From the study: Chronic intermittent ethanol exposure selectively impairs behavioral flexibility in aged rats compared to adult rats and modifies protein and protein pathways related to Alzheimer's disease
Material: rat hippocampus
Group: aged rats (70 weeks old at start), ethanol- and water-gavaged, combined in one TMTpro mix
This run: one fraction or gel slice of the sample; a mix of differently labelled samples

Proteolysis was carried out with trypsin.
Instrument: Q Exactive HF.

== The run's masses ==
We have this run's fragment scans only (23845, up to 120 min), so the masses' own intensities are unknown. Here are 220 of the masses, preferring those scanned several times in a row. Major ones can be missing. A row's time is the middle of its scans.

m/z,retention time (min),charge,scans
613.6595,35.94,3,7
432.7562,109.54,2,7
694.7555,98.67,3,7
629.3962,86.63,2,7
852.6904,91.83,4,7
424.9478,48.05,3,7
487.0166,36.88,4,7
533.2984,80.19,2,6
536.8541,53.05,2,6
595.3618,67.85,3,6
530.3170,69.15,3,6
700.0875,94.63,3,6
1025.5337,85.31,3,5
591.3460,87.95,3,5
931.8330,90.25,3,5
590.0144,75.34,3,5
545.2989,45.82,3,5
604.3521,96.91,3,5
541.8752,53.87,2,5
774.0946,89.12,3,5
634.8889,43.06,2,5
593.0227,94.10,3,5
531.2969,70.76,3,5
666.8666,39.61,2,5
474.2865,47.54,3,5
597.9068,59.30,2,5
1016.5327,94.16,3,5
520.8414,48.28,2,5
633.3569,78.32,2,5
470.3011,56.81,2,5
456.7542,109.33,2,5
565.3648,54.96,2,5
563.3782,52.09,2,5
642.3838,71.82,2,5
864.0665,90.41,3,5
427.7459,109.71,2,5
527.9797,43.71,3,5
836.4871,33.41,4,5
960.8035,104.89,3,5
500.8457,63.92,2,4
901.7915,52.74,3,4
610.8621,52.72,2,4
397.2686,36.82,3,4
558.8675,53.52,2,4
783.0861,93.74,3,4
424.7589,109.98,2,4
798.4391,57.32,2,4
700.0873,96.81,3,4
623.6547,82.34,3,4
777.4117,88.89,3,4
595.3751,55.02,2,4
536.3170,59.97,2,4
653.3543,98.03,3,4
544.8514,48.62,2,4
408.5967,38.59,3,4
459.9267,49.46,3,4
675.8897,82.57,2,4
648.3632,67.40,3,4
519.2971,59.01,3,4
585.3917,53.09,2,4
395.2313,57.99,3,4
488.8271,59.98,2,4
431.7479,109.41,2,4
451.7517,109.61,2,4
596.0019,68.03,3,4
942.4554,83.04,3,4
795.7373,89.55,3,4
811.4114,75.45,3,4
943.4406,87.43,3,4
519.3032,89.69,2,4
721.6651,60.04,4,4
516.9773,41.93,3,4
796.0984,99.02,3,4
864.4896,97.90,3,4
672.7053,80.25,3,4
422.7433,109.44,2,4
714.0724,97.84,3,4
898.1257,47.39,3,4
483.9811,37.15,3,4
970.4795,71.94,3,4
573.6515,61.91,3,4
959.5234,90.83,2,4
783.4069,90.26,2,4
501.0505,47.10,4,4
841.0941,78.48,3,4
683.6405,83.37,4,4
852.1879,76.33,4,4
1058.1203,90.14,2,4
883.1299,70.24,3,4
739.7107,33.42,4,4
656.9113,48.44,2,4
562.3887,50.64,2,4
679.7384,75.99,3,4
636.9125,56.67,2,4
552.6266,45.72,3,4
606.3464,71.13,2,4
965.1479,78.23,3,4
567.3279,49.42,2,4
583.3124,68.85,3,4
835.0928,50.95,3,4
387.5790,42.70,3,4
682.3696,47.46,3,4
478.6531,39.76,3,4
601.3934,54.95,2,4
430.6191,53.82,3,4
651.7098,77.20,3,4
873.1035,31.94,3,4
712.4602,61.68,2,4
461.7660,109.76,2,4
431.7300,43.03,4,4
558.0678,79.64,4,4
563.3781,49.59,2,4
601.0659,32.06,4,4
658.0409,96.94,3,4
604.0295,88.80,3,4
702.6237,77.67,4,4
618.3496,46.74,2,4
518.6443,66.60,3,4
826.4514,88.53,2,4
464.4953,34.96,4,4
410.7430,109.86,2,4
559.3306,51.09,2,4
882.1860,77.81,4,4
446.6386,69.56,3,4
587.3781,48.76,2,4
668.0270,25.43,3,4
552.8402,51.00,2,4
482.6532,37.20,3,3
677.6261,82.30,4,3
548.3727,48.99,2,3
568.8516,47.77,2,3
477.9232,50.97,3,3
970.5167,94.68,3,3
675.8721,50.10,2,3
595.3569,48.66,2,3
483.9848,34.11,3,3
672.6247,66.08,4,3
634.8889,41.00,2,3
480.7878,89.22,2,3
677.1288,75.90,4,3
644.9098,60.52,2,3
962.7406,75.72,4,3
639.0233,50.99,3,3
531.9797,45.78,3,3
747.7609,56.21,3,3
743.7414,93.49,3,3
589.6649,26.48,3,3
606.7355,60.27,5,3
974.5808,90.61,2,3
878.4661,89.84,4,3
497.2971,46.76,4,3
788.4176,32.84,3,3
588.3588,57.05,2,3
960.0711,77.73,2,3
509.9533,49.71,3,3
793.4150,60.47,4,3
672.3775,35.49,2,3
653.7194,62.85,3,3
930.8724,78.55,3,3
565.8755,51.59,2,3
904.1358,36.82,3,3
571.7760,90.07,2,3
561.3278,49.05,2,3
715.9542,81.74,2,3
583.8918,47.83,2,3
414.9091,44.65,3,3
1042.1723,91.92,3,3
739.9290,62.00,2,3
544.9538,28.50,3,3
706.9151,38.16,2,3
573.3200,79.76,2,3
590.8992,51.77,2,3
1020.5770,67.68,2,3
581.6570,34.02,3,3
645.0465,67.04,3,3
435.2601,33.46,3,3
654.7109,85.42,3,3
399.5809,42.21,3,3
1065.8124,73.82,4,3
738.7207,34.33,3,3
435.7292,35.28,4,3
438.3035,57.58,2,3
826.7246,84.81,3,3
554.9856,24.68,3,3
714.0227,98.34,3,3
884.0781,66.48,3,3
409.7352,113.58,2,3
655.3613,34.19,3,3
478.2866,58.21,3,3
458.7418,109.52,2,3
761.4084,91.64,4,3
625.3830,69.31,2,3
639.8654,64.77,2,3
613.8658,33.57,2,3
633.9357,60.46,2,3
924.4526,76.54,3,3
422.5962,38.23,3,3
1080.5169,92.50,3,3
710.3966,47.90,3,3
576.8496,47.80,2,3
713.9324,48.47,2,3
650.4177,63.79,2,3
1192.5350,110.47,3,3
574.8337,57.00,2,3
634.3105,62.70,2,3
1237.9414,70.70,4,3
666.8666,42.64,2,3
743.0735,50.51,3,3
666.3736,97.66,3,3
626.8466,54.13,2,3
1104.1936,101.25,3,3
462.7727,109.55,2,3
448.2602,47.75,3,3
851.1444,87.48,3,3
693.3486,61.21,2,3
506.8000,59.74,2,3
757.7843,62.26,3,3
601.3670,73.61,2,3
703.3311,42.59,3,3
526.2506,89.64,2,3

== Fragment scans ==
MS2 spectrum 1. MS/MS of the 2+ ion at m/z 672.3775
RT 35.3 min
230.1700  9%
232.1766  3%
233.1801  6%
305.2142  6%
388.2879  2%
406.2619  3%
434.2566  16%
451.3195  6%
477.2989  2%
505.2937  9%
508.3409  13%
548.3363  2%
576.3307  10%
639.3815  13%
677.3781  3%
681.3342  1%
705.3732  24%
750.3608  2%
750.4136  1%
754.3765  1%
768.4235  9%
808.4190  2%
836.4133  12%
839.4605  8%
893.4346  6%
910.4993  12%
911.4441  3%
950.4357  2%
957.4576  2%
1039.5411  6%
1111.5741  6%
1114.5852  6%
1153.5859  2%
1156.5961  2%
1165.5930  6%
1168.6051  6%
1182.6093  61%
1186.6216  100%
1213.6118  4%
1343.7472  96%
Ions assigned:
ion	m/z
y1	451.3195
y2	508.3409
y3	639.3815
y4	768.4235
y5	839.4605
y6	910.4993
b1	434.2566
b2	505.2937
b3	576.3307
b4	705.3732
b5	836.4133
b6	893.4346
y4-H2O	750.4136
a1	406.2619
a2	477.2989
a3	548.3363
a4	677.3781
a5	808.4190
precursor	1343.7472
whole tag	305.2142
Proposed sequence: [TMTpro]-EAAEMGK[TMTpro] (99%)
Protein: Elongation factor 1-alpha 2 (Eef1a2, P62632) (or a close relative)

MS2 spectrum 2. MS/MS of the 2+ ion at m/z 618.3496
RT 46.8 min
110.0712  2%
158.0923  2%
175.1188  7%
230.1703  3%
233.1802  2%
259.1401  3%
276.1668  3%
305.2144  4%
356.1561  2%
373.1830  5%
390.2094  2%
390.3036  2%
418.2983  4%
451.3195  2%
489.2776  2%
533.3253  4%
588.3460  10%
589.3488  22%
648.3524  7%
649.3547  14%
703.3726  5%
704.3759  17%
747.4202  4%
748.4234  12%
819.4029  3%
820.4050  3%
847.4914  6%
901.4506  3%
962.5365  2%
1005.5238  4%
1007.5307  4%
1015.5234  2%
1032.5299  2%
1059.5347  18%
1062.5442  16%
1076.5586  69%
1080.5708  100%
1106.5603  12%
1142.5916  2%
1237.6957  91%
Ions assigned:
ion	m/z
y1	175.1188
y2	276.1668
y3	390.2094
y4	489.2776
y5	588.3460
y6	703.3726
b1	418.2983
b2	533.3253
b3	648.3524
b4	747.4202
y1-NH3	158.0923
y2-NH3	259.1401
y3-NH3	373.1830
a1	390.3036
whole tag	305.2144
Proposed sequence: [TMTpro]-IDDVVNTR (90%)
Protein: T-complex protein 1 subunit delta (Cct4, Q7TPB1)

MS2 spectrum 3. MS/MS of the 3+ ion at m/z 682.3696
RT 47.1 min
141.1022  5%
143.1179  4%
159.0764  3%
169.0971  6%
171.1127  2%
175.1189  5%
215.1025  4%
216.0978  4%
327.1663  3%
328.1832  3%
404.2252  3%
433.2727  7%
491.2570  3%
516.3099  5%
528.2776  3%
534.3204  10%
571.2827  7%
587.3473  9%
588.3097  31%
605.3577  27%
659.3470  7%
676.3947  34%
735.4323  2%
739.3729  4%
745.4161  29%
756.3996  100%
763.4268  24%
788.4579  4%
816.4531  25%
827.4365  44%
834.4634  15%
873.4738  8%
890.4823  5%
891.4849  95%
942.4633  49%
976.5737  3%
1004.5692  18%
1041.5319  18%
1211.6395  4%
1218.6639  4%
Ions assigned:
ion	m/z
y1	175.1189
y4	404.2252
y5	491.2570
y6	588.3097
y7	659.3470
y8	756.3996
y9	827.4365
y10	942.4633
y11	1041.5319
y13	1211.6395
b1	433.2727
b2	534.3204
b3	605.3577
b4	676.3947
b5	763.4268
b6	834.4634
b7	891.4849
b8	1004.5692
b10	1218.6639
y6-NH3	571.2827
y8-NH3	739.3729
b2-H2O	516.3099
b3-H2O	587.3473
b5-H2O	745.4161
b6-H2O	816.4531
b7-H2O	873.4738
a5	735.4323
a8	976.5737
AP-CO internal	141.1022
GL-CO internal	143.1179
AS internal	159.0764
AP internal	169.0971
GL internal	171.1127
VD internal	215.1025
SAG internal	216.0978
APSA internal	327.1663
Proposed sequence: [TMTpro]-QTAASAGLVDAPAPSAASR (99%)
Protein: Synapsin-2 (Syn2, Q63537)

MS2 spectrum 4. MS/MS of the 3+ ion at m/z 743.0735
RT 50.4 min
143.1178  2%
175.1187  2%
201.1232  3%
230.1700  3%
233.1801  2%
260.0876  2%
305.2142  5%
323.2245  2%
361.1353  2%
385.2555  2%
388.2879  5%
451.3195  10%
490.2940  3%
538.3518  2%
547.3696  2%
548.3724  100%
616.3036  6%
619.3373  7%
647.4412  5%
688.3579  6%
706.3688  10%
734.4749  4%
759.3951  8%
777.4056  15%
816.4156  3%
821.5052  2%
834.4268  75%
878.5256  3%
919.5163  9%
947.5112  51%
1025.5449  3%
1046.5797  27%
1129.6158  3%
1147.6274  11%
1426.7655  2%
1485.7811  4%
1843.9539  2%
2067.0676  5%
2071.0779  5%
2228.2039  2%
Ions assigned:
ion	m/z
y1	451.3195
y2	548.3724
y3	647.4412
y4	734.4749
y5	821.5052
y6	878.5256
b2	490.2940
b3	619.3373
b4	706.3688
b5	777.4056
b6	834.4268
b7	947.5112
b8	1046.5797
b9	1147.6274
b4-H2O	688.3579
b5-H2O	759.3951
b6-H2O	816.4156
b9-H2O	1129.6158
a7	919.5163
VT internal	201.1232
SDG internal	260.0876
TSDG internal	361.1353
whole tag	305.2142
Proposed sequence: [TMTpro]-GQESAGIVTSDGSSVPK[TMTpro] (99%)
Protein: Amidophosphoribosyltransferase (Ppat, P35433)

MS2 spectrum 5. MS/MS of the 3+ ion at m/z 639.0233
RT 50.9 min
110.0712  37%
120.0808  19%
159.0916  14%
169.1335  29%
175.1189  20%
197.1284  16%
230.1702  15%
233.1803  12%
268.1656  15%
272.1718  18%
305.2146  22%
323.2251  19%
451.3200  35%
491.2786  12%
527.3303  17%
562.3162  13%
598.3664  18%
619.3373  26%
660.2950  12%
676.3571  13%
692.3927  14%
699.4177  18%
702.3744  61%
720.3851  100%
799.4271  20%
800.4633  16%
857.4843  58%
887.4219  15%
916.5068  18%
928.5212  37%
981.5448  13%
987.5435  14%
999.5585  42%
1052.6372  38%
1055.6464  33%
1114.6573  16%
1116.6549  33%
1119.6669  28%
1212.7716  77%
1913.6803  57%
Ions assigned:
ion	m/z
y1	175.1189
y2	272.1718
y5	527.3303
y6	598.3664
y7	699.4177
y8	800.4633
y9	857.4843
y10	928.5212
y11	999.5585
b2	491.2786
b3	562.3162
b4	619.3373
b5	720.3851
b7	916.5068
b8	987.5435
y11-H2O	981.5448
b5-H2O	702.3744
b6-H2O	799.4271
a5	692.3927
PV-CO internal	169.1335
PV internal	197.1284
PVA internal	268.1656
whole tag	305.2146
Proposed sequence: [TMTpro]-GEAGTPVAAGTTAAAIPR (99%)
Protein: Numb-like protein (Numbl, A1L1I3)

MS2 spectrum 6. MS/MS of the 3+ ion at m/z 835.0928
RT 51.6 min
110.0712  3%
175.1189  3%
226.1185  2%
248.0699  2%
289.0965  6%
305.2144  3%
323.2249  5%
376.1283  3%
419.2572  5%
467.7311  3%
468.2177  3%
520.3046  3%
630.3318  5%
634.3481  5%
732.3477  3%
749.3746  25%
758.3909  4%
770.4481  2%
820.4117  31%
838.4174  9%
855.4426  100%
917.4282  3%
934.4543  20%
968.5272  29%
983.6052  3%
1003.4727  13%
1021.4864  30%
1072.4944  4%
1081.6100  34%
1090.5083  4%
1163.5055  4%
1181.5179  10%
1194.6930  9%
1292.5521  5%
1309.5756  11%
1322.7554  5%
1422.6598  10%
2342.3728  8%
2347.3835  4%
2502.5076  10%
Ions assigned:
ion	m/z
y1	175.1189
y5	630.3318
y6	758.3909
y7	855.4426
y8	968.5272
y9	1081.6100
y10	1194.6930
y11	1322.7554
b1	419.2572
b2	520.3046
b3	634.3481
b4	749.3746
b5	820.4117
b6	934.4543
b7	1021.4864
b8	1181.5179
b9	1309.5756
b10	1422.6598
y7-NH3	838.4174
b4-NH3	732.3477
b6-NH3	917.4282
b7-H2O	1003.4727
b8-H2O	1163.5055
b9-NH3	1292.5521
PQ internal	226.1185
SC[Carbamidomethyl] internal	248.0699
C[Carbamidomethyl]Q internal	289.0965
SC[Carbamidomethyl]Q internal	376.1283
PQNQ internal	468.2177
whole tag	305.2144
Proposed sequence: [TMTpro]-NTNDANSC[Carbamidomethyl]QIIIPQNQVNR (99%)
Protein: Rab GDP dissociation inhibitor alpha (Gdi1, P50398) (or a close relative)

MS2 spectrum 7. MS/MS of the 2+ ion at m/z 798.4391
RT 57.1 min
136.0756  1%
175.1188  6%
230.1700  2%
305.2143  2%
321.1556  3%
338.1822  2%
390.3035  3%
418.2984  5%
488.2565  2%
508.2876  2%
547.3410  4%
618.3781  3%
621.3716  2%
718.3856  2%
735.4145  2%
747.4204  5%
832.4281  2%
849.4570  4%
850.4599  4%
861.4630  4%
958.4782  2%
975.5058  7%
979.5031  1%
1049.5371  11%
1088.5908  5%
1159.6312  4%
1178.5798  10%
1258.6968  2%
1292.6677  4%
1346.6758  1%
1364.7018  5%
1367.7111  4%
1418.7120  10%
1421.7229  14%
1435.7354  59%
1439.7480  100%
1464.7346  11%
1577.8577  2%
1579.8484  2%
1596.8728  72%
Ions assigned:
ion	m/z
y1	175.1188
y2	338.1822
y4	508.2876
y5	621.3716
y6	735.4145
y7	849.4570
y9	1049.5371
y10	1178.5798
b1	418.2984
b2	547.3410
b3	618.3781
b4	747.4204
b5	861.4630
b6	975.5058
b7	1088.5908
b8	1159.6312
b9	1258.6968
y2-NH3	321.1556
y6-NH3	718.3856
y7-NH3	832.4281
b6-NH3	958.4782
a1	390.3035
imm(Y)	136.0756
whole tag	305.2143
Proposed sequence: [TMTpro]-LEAENNLAVYR (99%)
Protein: Glial fibrillary acidic protein (Gfap, P47819)

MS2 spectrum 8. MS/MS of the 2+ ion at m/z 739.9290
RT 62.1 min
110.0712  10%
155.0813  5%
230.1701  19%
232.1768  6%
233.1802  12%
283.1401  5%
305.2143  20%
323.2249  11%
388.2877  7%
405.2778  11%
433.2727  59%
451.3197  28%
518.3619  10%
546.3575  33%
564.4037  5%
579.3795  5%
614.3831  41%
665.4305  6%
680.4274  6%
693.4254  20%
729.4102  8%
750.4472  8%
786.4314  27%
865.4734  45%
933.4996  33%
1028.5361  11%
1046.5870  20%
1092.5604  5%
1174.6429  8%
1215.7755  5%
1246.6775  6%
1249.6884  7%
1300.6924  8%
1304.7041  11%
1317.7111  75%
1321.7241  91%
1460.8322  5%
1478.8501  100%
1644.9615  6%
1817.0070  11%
Ions assigned:
ion	m/z
y1	451.3197
y2	614.3831
y3	729.4102
y4	786.4314
y5	933.4996
y6	1046.5870
b1	433.2727
b2	546.3575
b3	693.4254
b4	750.4472
b5	865.4734
b6	1028.5361
a1	405.2778
a2	518.3619
a3	665.4305
precursor	1478.8501
whole tag	305.2143
Proposed sequence: [TMTpro]-QIFGDYK[TMTpro] (99%)
Protein: Myelin proteolipid protein (Plp1, P60203)

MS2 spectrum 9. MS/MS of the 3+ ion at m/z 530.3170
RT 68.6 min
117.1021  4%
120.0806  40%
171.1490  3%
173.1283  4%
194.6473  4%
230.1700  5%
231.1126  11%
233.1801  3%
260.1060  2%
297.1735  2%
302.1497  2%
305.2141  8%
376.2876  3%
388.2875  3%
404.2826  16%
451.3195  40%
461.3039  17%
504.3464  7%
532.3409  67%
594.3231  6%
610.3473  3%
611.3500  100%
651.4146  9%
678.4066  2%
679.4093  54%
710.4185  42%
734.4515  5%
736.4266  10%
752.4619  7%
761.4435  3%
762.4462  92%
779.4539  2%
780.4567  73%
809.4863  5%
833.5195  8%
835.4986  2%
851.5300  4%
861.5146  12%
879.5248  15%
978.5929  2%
Ions assigned:
ion	m/z
y1	451.3195
y2	611.3500
y3	710.4185
y4	809.4863
b1	404.2826
b2	461.3039
b3	532.3409
b4	679.4093
b5	780.4567
b6	879.5248
b7	978.5929
y2-NH3	594.3231
b5-H2O	762.4462
b6-H2O	861.5146
a1	376.2876
a3	504.3464
a4	651.4146
a5	752.4619
a6	851.5300
VC[Carbamidomethyl] internal	260.1060
imm(F)	120.0806
whole tag	305.2141
Proposed sequence: [TMTpro]-VGAFTVVC[Carbamidomethyl]K[TMTpro] (99%)
Protein: Aspartate aminotransferase, mitochondrial (Got2, P00507)

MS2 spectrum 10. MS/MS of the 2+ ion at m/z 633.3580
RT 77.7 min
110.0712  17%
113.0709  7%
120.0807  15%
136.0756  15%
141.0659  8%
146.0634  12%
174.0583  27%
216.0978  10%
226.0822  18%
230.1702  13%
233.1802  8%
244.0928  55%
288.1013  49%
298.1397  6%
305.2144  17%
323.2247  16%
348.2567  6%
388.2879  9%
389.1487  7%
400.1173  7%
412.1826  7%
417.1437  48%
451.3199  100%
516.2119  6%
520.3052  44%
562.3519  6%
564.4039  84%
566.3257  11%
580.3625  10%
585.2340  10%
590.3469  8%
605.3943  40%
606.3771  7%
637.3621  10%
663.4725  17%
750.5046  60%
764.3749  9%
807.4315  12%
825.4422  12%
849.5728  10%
Ions assigned:
ion	m/z
y1	451.3199
y2	564.4039
y3	663.4725
y4	750.5046
y5	849.5728
b1	174.0583
b2	288.1013
b3	417.1437
b4	516.2119
b3-NH3	400.1173
b5-H2O	585.2340
a1	146.0634
a3	389.1487
NE-CO internal	216.0978
NE-H2O internal	226.0822
NE internal	244.0928
whole tag	305.2144
Proposed sequence: [Acetyl]-MNEVSVIK[TMTpro] (99%)
Protein: RAC-beta serine/threonine-protein kinase (Akt2, P47197)

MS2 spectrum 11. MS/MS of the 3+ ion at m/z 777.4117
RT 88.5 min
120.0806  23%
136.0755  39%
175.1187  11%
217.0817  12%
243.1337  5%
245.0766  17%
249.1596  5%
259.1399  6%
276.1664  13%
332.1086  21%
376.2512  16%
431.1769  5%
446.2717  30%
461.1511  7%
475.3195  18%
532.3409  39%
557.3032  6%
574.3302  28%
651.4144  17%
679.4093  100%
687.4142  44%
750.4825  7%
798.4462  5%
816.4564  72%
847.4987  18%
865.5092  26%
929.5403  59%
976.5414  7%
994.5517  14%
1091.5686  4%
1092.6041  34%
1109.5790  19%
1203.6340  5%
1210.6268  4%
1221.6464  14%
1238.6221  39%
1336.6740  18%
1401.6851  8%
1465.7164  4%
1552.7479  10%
Ions assigned:
ion	m/z
y1	175.1187
y2	276.1664
y4	446.2717
y5	574.3302
y6	687.4142
y7	816.4564
y8	929.5403
y9	1092.6041
y10	1221.6464
y11	1336.6740
y12	1465.7164
y13	1552.7479
b1	376.2512
b2	475.3195
b3	532.3409
b4	679.4093
b6	865.5092
b7	994.5517
b8	1109.5790
b9	1238.6221
b10	1401.6851
y2-NH3	259.1399
y5-NH3	557.3032
y7-H2O	798.4462
y10-H2O	1203.6340
b6-H2O	847.4987
b7-H2O	976.5414
b8-H2O	1091.5686
a4	651.4144
a9	1210.6268
SE internal	217.0817
LE internal	243.1337
ED internal	245.0766
SED internal	332.1086
VSED internal	431.1769
SEDE internal	461.1511
imm(F)	120.0806
imm(Y)	136.0755
Proposed sequence: [TMTpro]-AVGFVSEDEYLEIQGITR (99%)
Protein: Neurotrimin (Ntm, A0ABK0KXF1)

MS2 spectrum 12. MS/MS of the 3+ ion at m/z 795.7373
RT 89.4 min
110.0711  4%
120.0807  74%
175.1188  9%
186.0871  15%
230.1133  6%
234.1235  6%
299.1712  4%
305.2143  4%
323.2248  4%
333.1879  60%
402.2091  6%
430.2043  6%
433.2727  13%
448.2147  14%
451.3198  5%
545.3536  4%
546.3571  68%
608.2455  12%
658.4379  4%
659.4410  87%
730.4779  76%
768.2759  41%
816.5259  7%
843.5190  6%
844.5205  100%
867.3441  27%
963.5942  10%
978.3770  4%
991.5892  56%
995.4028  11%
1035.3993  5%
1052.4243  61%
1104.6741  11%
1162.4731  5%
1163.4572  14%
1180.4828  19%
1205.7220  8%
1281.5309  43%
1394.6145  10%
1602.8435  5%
Ions assigned:
ion	m/z
y1	175.1188
y3	333.1879
y4	448.2147
y5	608.2455
y6	768.2759
y7	867.3441
y8	995.4028
y9	1052.4243
y10	1180.4828
y11	1281.5309
y12	1394.6145
b2	433.2727
b3	546.3571
b4	659.4410
b5	730.4779
b6	844.5205
b7	991.5892
b8	1104.6741
b9	1205.7220
y4-H2O	430.2043
y8-NH3	978.3770
y9-NH3	1035.3993
y10-H2O	1162.4731
y10-NH3	1163.4572
a6	816.5259
a7	963.5942
AN internal	186.0871
TQ internal	230.1133
LAN internal	299.1712
imm(F)	120.0807
whole tag	305.2143
Proposed sequence: [TMTpro]-GALLANFLTQGQVC[Carbamidomethyl]C[Carbamidomethyl]N[Deamidated]GTR (99%)
Protein: 4-trimethylaminobutyraldehyde dehydrogenase (Aldh9a1, Q9JLJ3)

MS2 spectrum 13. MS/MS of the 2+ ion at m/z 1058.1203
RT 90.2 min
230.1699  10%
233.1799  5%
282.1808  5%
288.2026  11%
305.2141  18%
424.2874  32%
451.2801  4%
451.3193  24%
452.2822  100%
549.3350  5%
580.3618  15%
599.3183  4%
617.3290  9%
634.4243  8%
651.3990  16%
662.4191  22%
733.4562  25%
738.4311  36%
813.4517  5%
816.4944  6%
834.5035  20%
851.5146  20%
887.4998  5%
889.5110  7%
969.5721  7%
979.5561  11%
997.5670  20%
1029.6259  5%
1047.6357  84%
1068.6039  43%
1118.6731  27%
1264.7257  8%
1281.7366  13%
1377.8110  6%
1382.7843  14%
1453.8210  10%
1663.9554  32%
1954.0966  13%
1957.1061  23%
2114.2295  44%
Ions assigned:
ion	m/z
y1	451.3193
y2	580.3618
y3	651.3990
y4	738.4311
y5	851.5146
y7	1047.6357
y8	1118.6731
y9	1281.7366
y10	1382.7843
y11	1453.8210
y13	1663.9554
b1	452.2822
b2	549.3350
b3	662.4191
b4	733.4562
b5	834.5035
b6	997.5670
b7	1068.6039
b9	1264.7257
b10	1377.8110
y7-H2O	1029.6259
b5-H2O	816.4944
b6-H2O	979.5561
a1	424.2874
a3	634.4243
a6	969.5721
PLA internal	282.1808
PLATYA internal	617.3290
whole tag	305.2141
Proposed sequence: [TMTpro]-FPLATYAPVISAEK[TMTpro] (99%)
Protein: Tubulin alpha-1A chain (Tuba1a, P68370) (or a close relative)

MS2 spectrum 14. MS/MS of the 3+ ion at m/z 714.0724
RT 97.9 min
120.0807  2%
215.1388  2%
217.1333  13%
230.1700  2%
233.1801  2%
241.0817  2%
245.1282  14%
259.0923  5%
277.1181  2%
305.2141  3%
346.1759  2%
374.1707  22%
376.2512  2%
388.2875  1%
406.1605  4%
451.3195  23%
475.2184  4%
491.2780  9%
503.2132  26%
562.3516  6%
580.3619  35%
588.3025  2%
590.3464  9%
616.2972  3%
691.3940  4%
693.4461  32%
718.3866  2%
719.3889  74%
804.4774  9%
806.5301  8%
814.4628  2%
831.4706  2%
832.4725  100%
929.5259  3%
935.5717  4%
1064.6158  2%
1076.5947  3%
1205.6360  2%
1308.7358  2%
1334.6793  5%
Ions assigned:
ion	m/z
y1	451.3195
y2	580.3619
y3	693.4461
y4	806.5301
y5	935.5717
y6	1064.6158
y8	1308.7358
b1	376.2512
b2	491.2780
b3	590.3464
b4	719.3889
b5	832.4725
b6	929.5259
b7	1076.5947
b8	1205.6360
b9	1334.6793
b5-H2O	814.4628
a3	562.3516
a4	691.3940
a5	804.4774
PF-CO internal	217.1333
EE-H2O internal	241.0817
PF internal	245.1282
EE internal	259.0923
FE internal	277.1181
PFE internal	374.1707
FEE internal	406.1605
PFEE internal	503.2132
PFEEI internal	616.2972
imm(F)	120.0807
whole tag	305.2141
Proposed sequence: [TMTpro]-ADVEIPFEEILEK[TMTpro] (99%)
Protein: Wolframin ER transmembrane glycoprotein (Wfs1, E9PT53)

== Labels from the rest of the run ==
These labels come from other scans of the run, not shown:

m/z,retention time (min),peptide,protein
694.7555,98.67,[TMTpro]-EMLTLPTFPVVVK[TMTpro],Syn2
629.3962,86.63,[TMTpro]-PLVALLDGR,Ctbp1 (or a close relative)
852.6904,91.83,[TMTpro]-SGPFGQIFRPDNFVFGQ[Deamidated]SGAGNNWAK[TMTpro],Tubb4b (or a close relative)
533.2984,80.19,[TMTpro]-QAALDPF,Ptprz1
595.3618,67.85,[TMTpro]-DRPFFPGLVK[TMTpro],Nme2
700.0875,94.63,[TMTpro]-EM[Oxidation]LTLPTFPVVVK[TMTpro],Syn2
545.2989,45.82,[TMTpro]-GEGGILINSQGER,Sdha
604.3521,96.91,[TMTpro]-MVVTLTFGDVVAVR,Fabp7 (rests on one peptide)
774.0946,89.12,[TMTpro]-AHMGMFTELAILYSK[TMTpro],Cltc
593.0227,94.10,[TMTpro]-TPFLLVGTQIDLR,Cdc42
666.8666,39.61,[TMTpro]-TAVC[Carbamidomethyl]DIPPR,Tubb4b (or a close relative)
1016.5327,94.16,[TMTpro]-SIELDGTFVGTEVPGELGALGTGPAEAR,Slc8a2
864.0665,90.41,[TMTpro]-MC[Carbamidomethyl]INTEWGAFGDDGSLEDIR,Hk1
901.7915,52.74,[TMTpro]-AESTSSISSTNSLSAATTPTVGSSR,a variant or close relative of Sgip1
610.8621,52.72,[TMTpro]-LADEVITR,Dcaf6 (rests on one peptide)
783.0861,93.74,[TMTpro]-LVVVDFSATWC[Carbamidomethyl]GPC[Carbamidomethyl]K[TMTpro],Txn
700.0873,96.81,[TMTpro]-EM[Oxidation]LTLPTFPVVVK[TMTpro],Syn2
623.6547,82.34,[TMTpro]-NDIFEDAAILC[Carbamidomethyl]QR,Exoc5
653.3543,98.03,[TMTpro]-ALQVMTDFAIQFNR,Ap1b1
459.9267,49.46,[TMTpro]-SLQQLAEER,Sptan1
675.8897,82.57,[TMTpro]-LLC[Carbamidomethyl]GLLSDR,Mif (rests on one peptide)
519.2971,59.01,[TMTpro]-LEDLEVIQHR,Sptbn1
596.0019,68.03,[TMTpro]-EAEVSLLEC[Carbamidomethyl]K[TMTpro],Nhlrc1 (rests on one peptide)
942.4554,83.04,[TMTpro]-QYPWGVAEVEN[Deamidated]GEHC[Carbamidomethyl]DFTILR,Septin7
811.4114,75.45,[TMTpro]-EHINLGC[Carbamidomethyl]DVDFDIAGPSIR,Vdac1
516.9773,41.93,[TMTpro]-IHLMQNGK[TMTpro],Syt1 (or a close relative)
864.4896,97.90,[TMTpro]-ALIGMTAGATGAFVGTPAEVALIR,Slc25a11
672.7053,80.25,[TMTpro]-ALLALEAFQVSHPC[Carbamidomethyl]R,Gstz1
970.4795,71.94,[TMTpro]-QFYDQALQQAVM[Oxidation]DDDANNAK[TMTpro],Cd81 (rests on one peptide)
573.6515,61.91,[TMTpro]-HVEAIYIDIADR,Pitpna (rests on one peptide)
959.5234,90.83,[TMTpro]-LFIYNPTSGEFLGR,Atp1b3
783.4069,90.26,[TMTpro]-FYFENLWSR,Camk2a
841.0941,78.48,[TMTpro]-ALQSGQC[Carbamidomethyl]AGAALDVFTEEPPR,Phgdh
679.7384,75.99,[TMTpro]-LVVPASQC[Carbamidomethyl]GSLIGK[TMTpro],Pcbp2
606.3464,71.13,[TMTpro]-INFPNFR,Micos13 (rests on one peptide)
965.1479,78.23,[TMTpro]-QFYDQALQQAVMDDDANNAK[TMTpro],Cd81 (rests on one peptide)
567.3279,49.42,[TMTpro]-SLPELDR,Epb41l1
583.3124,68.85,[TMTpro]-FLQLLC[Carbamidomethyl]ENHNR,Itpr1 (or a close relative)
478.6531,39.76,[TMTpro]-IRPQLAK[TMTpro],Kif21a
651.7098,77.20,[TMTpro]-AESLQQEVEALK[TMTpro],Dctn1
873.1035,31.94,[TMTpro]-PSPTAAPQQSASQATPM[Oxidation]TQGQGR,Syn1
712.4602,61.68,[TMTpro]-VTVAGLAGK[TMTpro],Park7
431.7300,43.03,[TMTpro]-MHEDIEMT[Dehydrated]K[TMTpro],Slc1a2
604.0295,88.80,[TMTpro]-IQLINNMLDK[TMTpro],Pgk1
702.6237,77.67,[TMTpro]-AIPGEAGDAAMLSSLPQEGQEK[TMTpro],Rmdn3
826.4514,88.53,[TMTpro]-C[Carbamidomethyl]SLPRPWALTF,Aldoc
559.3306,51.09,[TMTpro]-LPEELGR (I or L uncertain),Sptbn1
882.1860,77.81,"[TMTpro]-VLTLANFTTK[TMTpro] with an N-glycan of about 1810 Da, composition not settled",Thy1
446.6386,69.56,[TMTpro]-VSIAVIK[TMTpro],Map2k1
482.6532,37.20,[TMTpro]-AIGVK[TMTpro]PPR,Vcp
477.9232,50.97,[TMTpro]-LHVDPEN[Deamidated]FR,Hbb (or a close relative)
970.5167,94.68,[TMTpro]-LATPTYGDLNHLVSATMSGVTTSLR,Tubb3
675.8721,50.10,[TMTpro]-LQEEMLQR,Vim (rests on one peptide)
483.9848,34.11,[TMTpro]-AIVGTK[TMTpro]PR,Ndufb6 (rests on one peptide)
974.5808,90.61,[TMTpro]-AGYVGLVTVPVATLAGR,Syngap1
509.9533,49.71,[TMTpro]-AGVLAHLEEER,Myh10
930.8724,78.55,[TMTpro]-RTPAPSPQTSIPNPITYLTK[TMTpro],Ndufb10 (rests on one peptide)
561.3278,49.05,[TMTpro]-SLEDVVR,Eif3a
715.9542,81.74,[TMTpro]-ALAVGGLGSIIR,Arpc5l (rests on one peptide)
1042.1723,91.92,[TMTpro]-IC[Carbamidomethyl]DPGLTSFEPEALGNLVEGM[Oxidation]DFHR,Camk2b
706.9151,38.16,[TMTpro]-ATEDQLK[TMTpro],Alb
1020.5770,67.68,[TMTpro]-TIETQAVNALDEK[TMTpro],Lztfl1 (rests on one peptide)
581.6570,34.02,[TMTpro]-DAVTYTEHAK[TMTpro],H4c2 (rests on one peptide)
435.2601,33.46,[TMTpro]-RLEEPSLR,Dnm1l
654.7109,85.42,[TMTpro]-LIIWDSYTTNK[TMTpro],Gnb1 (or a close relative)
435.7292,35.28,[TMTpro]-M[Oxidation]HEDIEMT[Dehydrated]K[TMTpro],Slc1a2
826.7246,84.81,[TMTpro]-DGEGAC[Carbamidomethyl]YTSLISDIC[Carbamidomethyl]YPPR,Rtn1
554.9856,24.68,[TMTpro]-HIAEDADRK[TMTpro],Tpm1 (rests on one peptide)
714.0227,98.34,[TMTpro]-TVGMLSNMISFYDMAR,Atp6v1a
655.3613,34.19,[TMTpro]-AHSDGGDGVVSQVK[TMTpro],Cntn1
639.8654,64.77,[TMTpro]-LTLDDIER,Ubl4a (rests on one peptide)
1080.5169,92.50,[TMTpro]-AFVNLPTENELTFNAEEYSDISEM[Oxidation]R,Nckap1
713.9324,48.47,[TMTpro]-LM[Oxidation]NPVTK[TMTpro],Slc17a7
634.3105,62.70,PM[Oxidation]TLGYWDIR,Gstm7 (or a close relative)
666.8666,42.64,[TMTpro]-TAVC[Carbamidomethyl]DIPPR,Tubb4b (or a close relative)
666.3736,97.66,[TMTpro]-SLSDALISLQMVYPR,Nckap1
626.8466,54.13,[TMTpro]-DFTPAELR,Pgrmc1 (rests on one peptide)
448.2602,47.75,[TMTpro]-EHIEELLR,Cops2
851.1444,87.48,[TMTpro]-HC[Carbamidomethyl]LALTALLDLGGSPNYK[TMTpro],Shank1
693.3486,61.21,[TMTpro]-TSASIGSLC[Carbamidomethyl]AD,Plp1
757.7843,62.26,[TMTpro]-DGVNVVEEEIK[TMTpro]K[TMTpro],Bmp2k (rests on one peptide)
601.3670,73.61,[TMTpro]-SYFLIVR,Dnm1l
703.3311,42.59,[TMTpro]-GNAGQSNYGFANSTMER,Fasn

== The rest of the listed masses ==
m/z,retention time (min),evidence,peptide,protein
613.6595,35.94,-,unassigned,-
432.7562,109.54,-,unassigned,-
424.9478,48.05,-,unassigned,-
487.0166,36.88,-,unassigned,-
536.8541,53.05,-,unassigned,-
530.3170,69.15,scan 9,[TMTpro]-VGAFTVVC[Carbamidomethyl]K[TMTpro],Got2
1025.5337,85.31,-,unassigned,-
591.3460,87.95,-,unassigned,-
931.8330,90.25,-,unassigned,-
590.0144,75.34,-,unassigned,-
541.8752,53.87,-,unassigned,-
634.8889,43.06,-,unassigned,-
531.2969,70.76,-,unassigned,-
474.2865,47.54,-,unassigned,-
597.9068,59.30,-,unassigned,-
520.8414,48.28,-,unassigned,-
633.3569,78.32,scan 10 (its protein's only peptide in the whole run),[Acetyl]-MNEVSVIK[TMTpro],Akt2 (rests on one peptide)
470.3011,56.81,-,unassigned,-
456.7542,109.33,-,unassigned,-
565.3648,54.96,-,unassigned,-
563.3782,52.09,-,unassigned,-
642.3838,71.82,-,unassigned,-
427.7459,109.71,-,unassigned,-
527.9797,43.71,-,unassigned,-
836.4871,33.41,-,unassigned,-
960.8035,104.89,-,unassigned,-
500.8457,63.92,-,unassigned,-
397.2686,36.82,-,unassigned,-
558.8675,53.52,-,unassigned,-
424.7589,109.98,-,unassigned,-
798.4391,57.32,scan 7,[TMTpro]-LEAENNLAVYR,Gfap
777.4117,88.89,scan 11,[TMTpro]-AVGFVSEDEYLEIQGITR,Ntm
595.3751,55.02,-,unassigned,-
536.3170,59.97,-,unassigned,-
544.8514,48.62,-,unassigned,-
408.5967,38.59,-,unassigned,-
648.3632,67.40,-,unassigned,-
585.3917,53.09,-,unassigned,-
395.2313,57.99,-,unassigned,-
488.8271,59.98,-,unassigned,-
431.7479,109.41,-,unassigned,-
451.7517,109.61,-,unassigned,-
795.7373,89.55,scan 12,[TMTpro]-GALLANFLTQGQVC[Carbamidomethyl]C[Carbamidomethyl]N[Deamidated]GTR,Aldh9a1
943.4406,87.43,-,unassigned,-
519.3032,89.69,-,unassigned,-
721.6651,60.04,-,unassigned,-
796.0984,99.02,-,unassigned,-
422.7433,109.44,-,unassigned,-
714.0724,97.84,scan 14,[TMTpro]-ADVEIPFEEILEK[TMTpro],Wfs1
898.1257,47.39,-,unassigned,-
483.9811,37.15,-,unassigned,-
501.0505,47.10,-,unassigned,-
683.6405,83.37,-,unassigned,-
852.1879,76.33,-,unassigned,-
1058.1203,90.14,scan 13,[TMTpro]-FPLATYAPVISAEK[TMTpro],Tuba1a (or a close relative)
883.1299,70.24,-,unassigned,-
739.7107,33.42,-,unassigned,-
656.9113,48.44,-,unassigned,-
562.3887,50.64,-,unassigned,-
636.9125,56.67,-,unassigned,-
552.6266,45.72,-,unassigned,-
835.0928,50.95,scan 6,[TMTpro]-NTNDANSC[Carbamidomethyl]QIIIPQNQVNR,Gdi1 (or a close relative)
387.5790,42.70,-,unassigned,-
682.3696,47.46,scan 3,[TMTpro]-QTAASAGLVDAPAPSAASR,Syn2
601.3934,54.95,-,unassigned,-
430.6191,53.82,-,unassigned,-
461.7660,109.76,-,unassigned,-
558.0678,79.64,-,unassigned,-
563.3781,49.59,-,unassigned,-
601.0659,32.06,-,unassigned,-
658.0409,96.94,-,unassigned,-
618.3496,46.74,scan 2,[TMTpro]-IDDVVNTR,Cct4
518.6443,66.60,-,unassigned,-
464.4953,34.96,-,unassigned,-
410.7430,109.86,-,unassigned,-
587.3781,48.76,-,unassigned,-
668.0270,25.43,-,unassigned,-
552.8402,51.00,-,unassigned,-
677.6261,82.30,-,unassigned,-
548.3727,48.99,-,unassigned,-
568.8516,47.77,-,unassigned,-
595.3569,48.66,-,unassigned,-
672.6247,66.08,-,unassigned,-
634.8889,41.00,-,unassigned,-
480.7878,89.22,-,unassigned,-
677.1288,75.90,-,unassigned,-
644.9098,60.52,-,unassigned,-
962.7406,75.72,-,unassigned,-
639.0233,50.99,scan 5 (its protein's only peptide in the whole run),[TMTpro]-GEAGTPVAAGTTAAAIPR,Numbl (rests on one peptide)
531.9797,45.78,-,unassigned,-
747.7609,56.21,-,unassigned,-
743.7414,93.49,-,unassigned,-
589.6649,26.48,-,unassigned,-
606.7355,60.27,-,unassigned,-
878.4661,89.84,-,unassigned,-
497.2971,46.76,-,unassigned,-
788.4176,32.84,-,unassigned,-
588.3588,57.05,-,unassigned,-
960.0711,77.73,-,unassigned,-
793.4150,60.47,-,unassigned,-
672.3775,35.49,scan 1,[TMTpro]-EAAEMGK[TMTpro],Eef1a2 (or a close relative)
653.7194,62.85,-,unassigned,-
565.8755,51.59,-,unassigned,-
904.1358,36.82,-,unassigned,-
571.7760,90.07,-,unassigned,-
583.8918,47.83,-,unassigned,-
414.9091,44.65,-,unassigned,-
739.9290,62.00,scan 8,[TMTpro]-QIFGDYK[TMTpro],Plp1
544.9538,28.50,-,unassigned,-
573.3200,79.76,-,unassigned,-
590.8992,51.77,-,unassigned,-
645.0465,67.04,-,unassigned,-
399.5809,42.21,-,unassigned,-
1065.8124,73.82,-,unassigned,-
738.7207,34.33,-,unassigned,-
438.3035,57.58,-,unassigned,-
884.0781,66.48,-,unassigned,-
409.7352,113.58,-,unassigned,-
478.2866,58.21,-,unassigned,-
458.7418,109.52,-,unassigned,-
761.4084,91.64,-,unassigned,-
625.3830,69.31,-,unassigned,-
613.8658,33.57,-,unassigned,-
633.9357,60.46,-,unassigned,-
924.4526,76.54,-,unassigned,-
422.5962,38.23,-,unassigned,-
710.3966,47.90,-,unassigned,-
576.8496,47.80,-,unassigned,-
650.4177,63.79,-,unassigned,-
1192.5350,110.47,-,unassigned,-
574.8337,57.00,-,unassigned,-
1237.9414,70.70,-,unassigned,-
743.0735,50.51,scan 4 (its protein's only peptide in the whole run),[TMTpro]-GQESAGIVTSDGSSVPK[TMTpro],Ppat (rests on one peptide)
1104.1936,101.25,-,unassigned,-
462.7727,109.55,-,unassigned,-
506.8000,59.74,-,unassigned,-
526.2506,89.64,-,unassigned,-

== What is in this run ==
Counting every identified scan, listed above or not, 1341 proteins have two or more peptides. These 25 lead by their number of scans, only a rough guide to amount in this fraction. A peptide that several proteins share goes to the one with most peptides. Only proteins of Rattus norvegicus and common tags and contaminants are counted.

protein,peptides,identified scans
"Tubulin beta-4B chain (Tubb4b, Q6P9T8)",35,95
"Calmodulin-1 (Calm1, P0DP29)",5,79
"Spectrin alpha chain, non-erythrocytic 1 (Sptan1, P16086)",37,61
"Excitatory amino acid transporter 2 (Slc1a2, P31596)",11,55
"Clathrin heavy chain 1 (Cltc, P11442)",23,50
"Thy-1 membrane glycoprotein (Thy1, P01830)",4,44
"Sodium/potassium-transporting ATPase subunit alpha-3 (Atp1a3, P06687)",25,42
"Synapsin-2 (Syn2, Q63537)",10,42
"Microtubule-associated protein 2 (Map2, P15146)",28,41
"Tubulin alpha-1A chain (Tuba1a, P68370) (or a close relative)",22,40
"Actin, cytoplasmic 1 (Actb, P60711)",12,39
"Spectrin beta chain (Sptbn1, A6JQC5)",25,37
"Cytoplasmic dynein 1 heavy chain 1 (Dync1h1, P38650)",21,33
"Myelin proteolipid protein (Plp1, P60203)",11,29
"Calcium/calmodulin-dependent protein kinase type II subunit alpha (Camk2a, P11275)",10,29
"Microtubule-associated protein 1A (Map1a, P34926)",19,28
"Glial fibrillary acidic protein (Gfap, P47819)",16,27
"Plectin (Plec, P30427)",19,26
"Protein phosphatase 3 catalytic subunit alpha (Ppp3ca, P63329)",12,25
"Hexokinase-1 (Hk1, P05708)",11,25
"ATP synthase F(1) complex subunit alpha, mitochondrial (Atp5f1a, P15999)",14,24
"Dynamin-1 (Dnm1, P21575)",14,23
"Neural cell adhesion molecule 1 (Ncam1, P13596)",9,23
"Phosphoglycerate kinase 1 (Pgk1, P16617)",7,23
"Ankyrin 2 (Ank2, A0A0G2KAS9)",17,21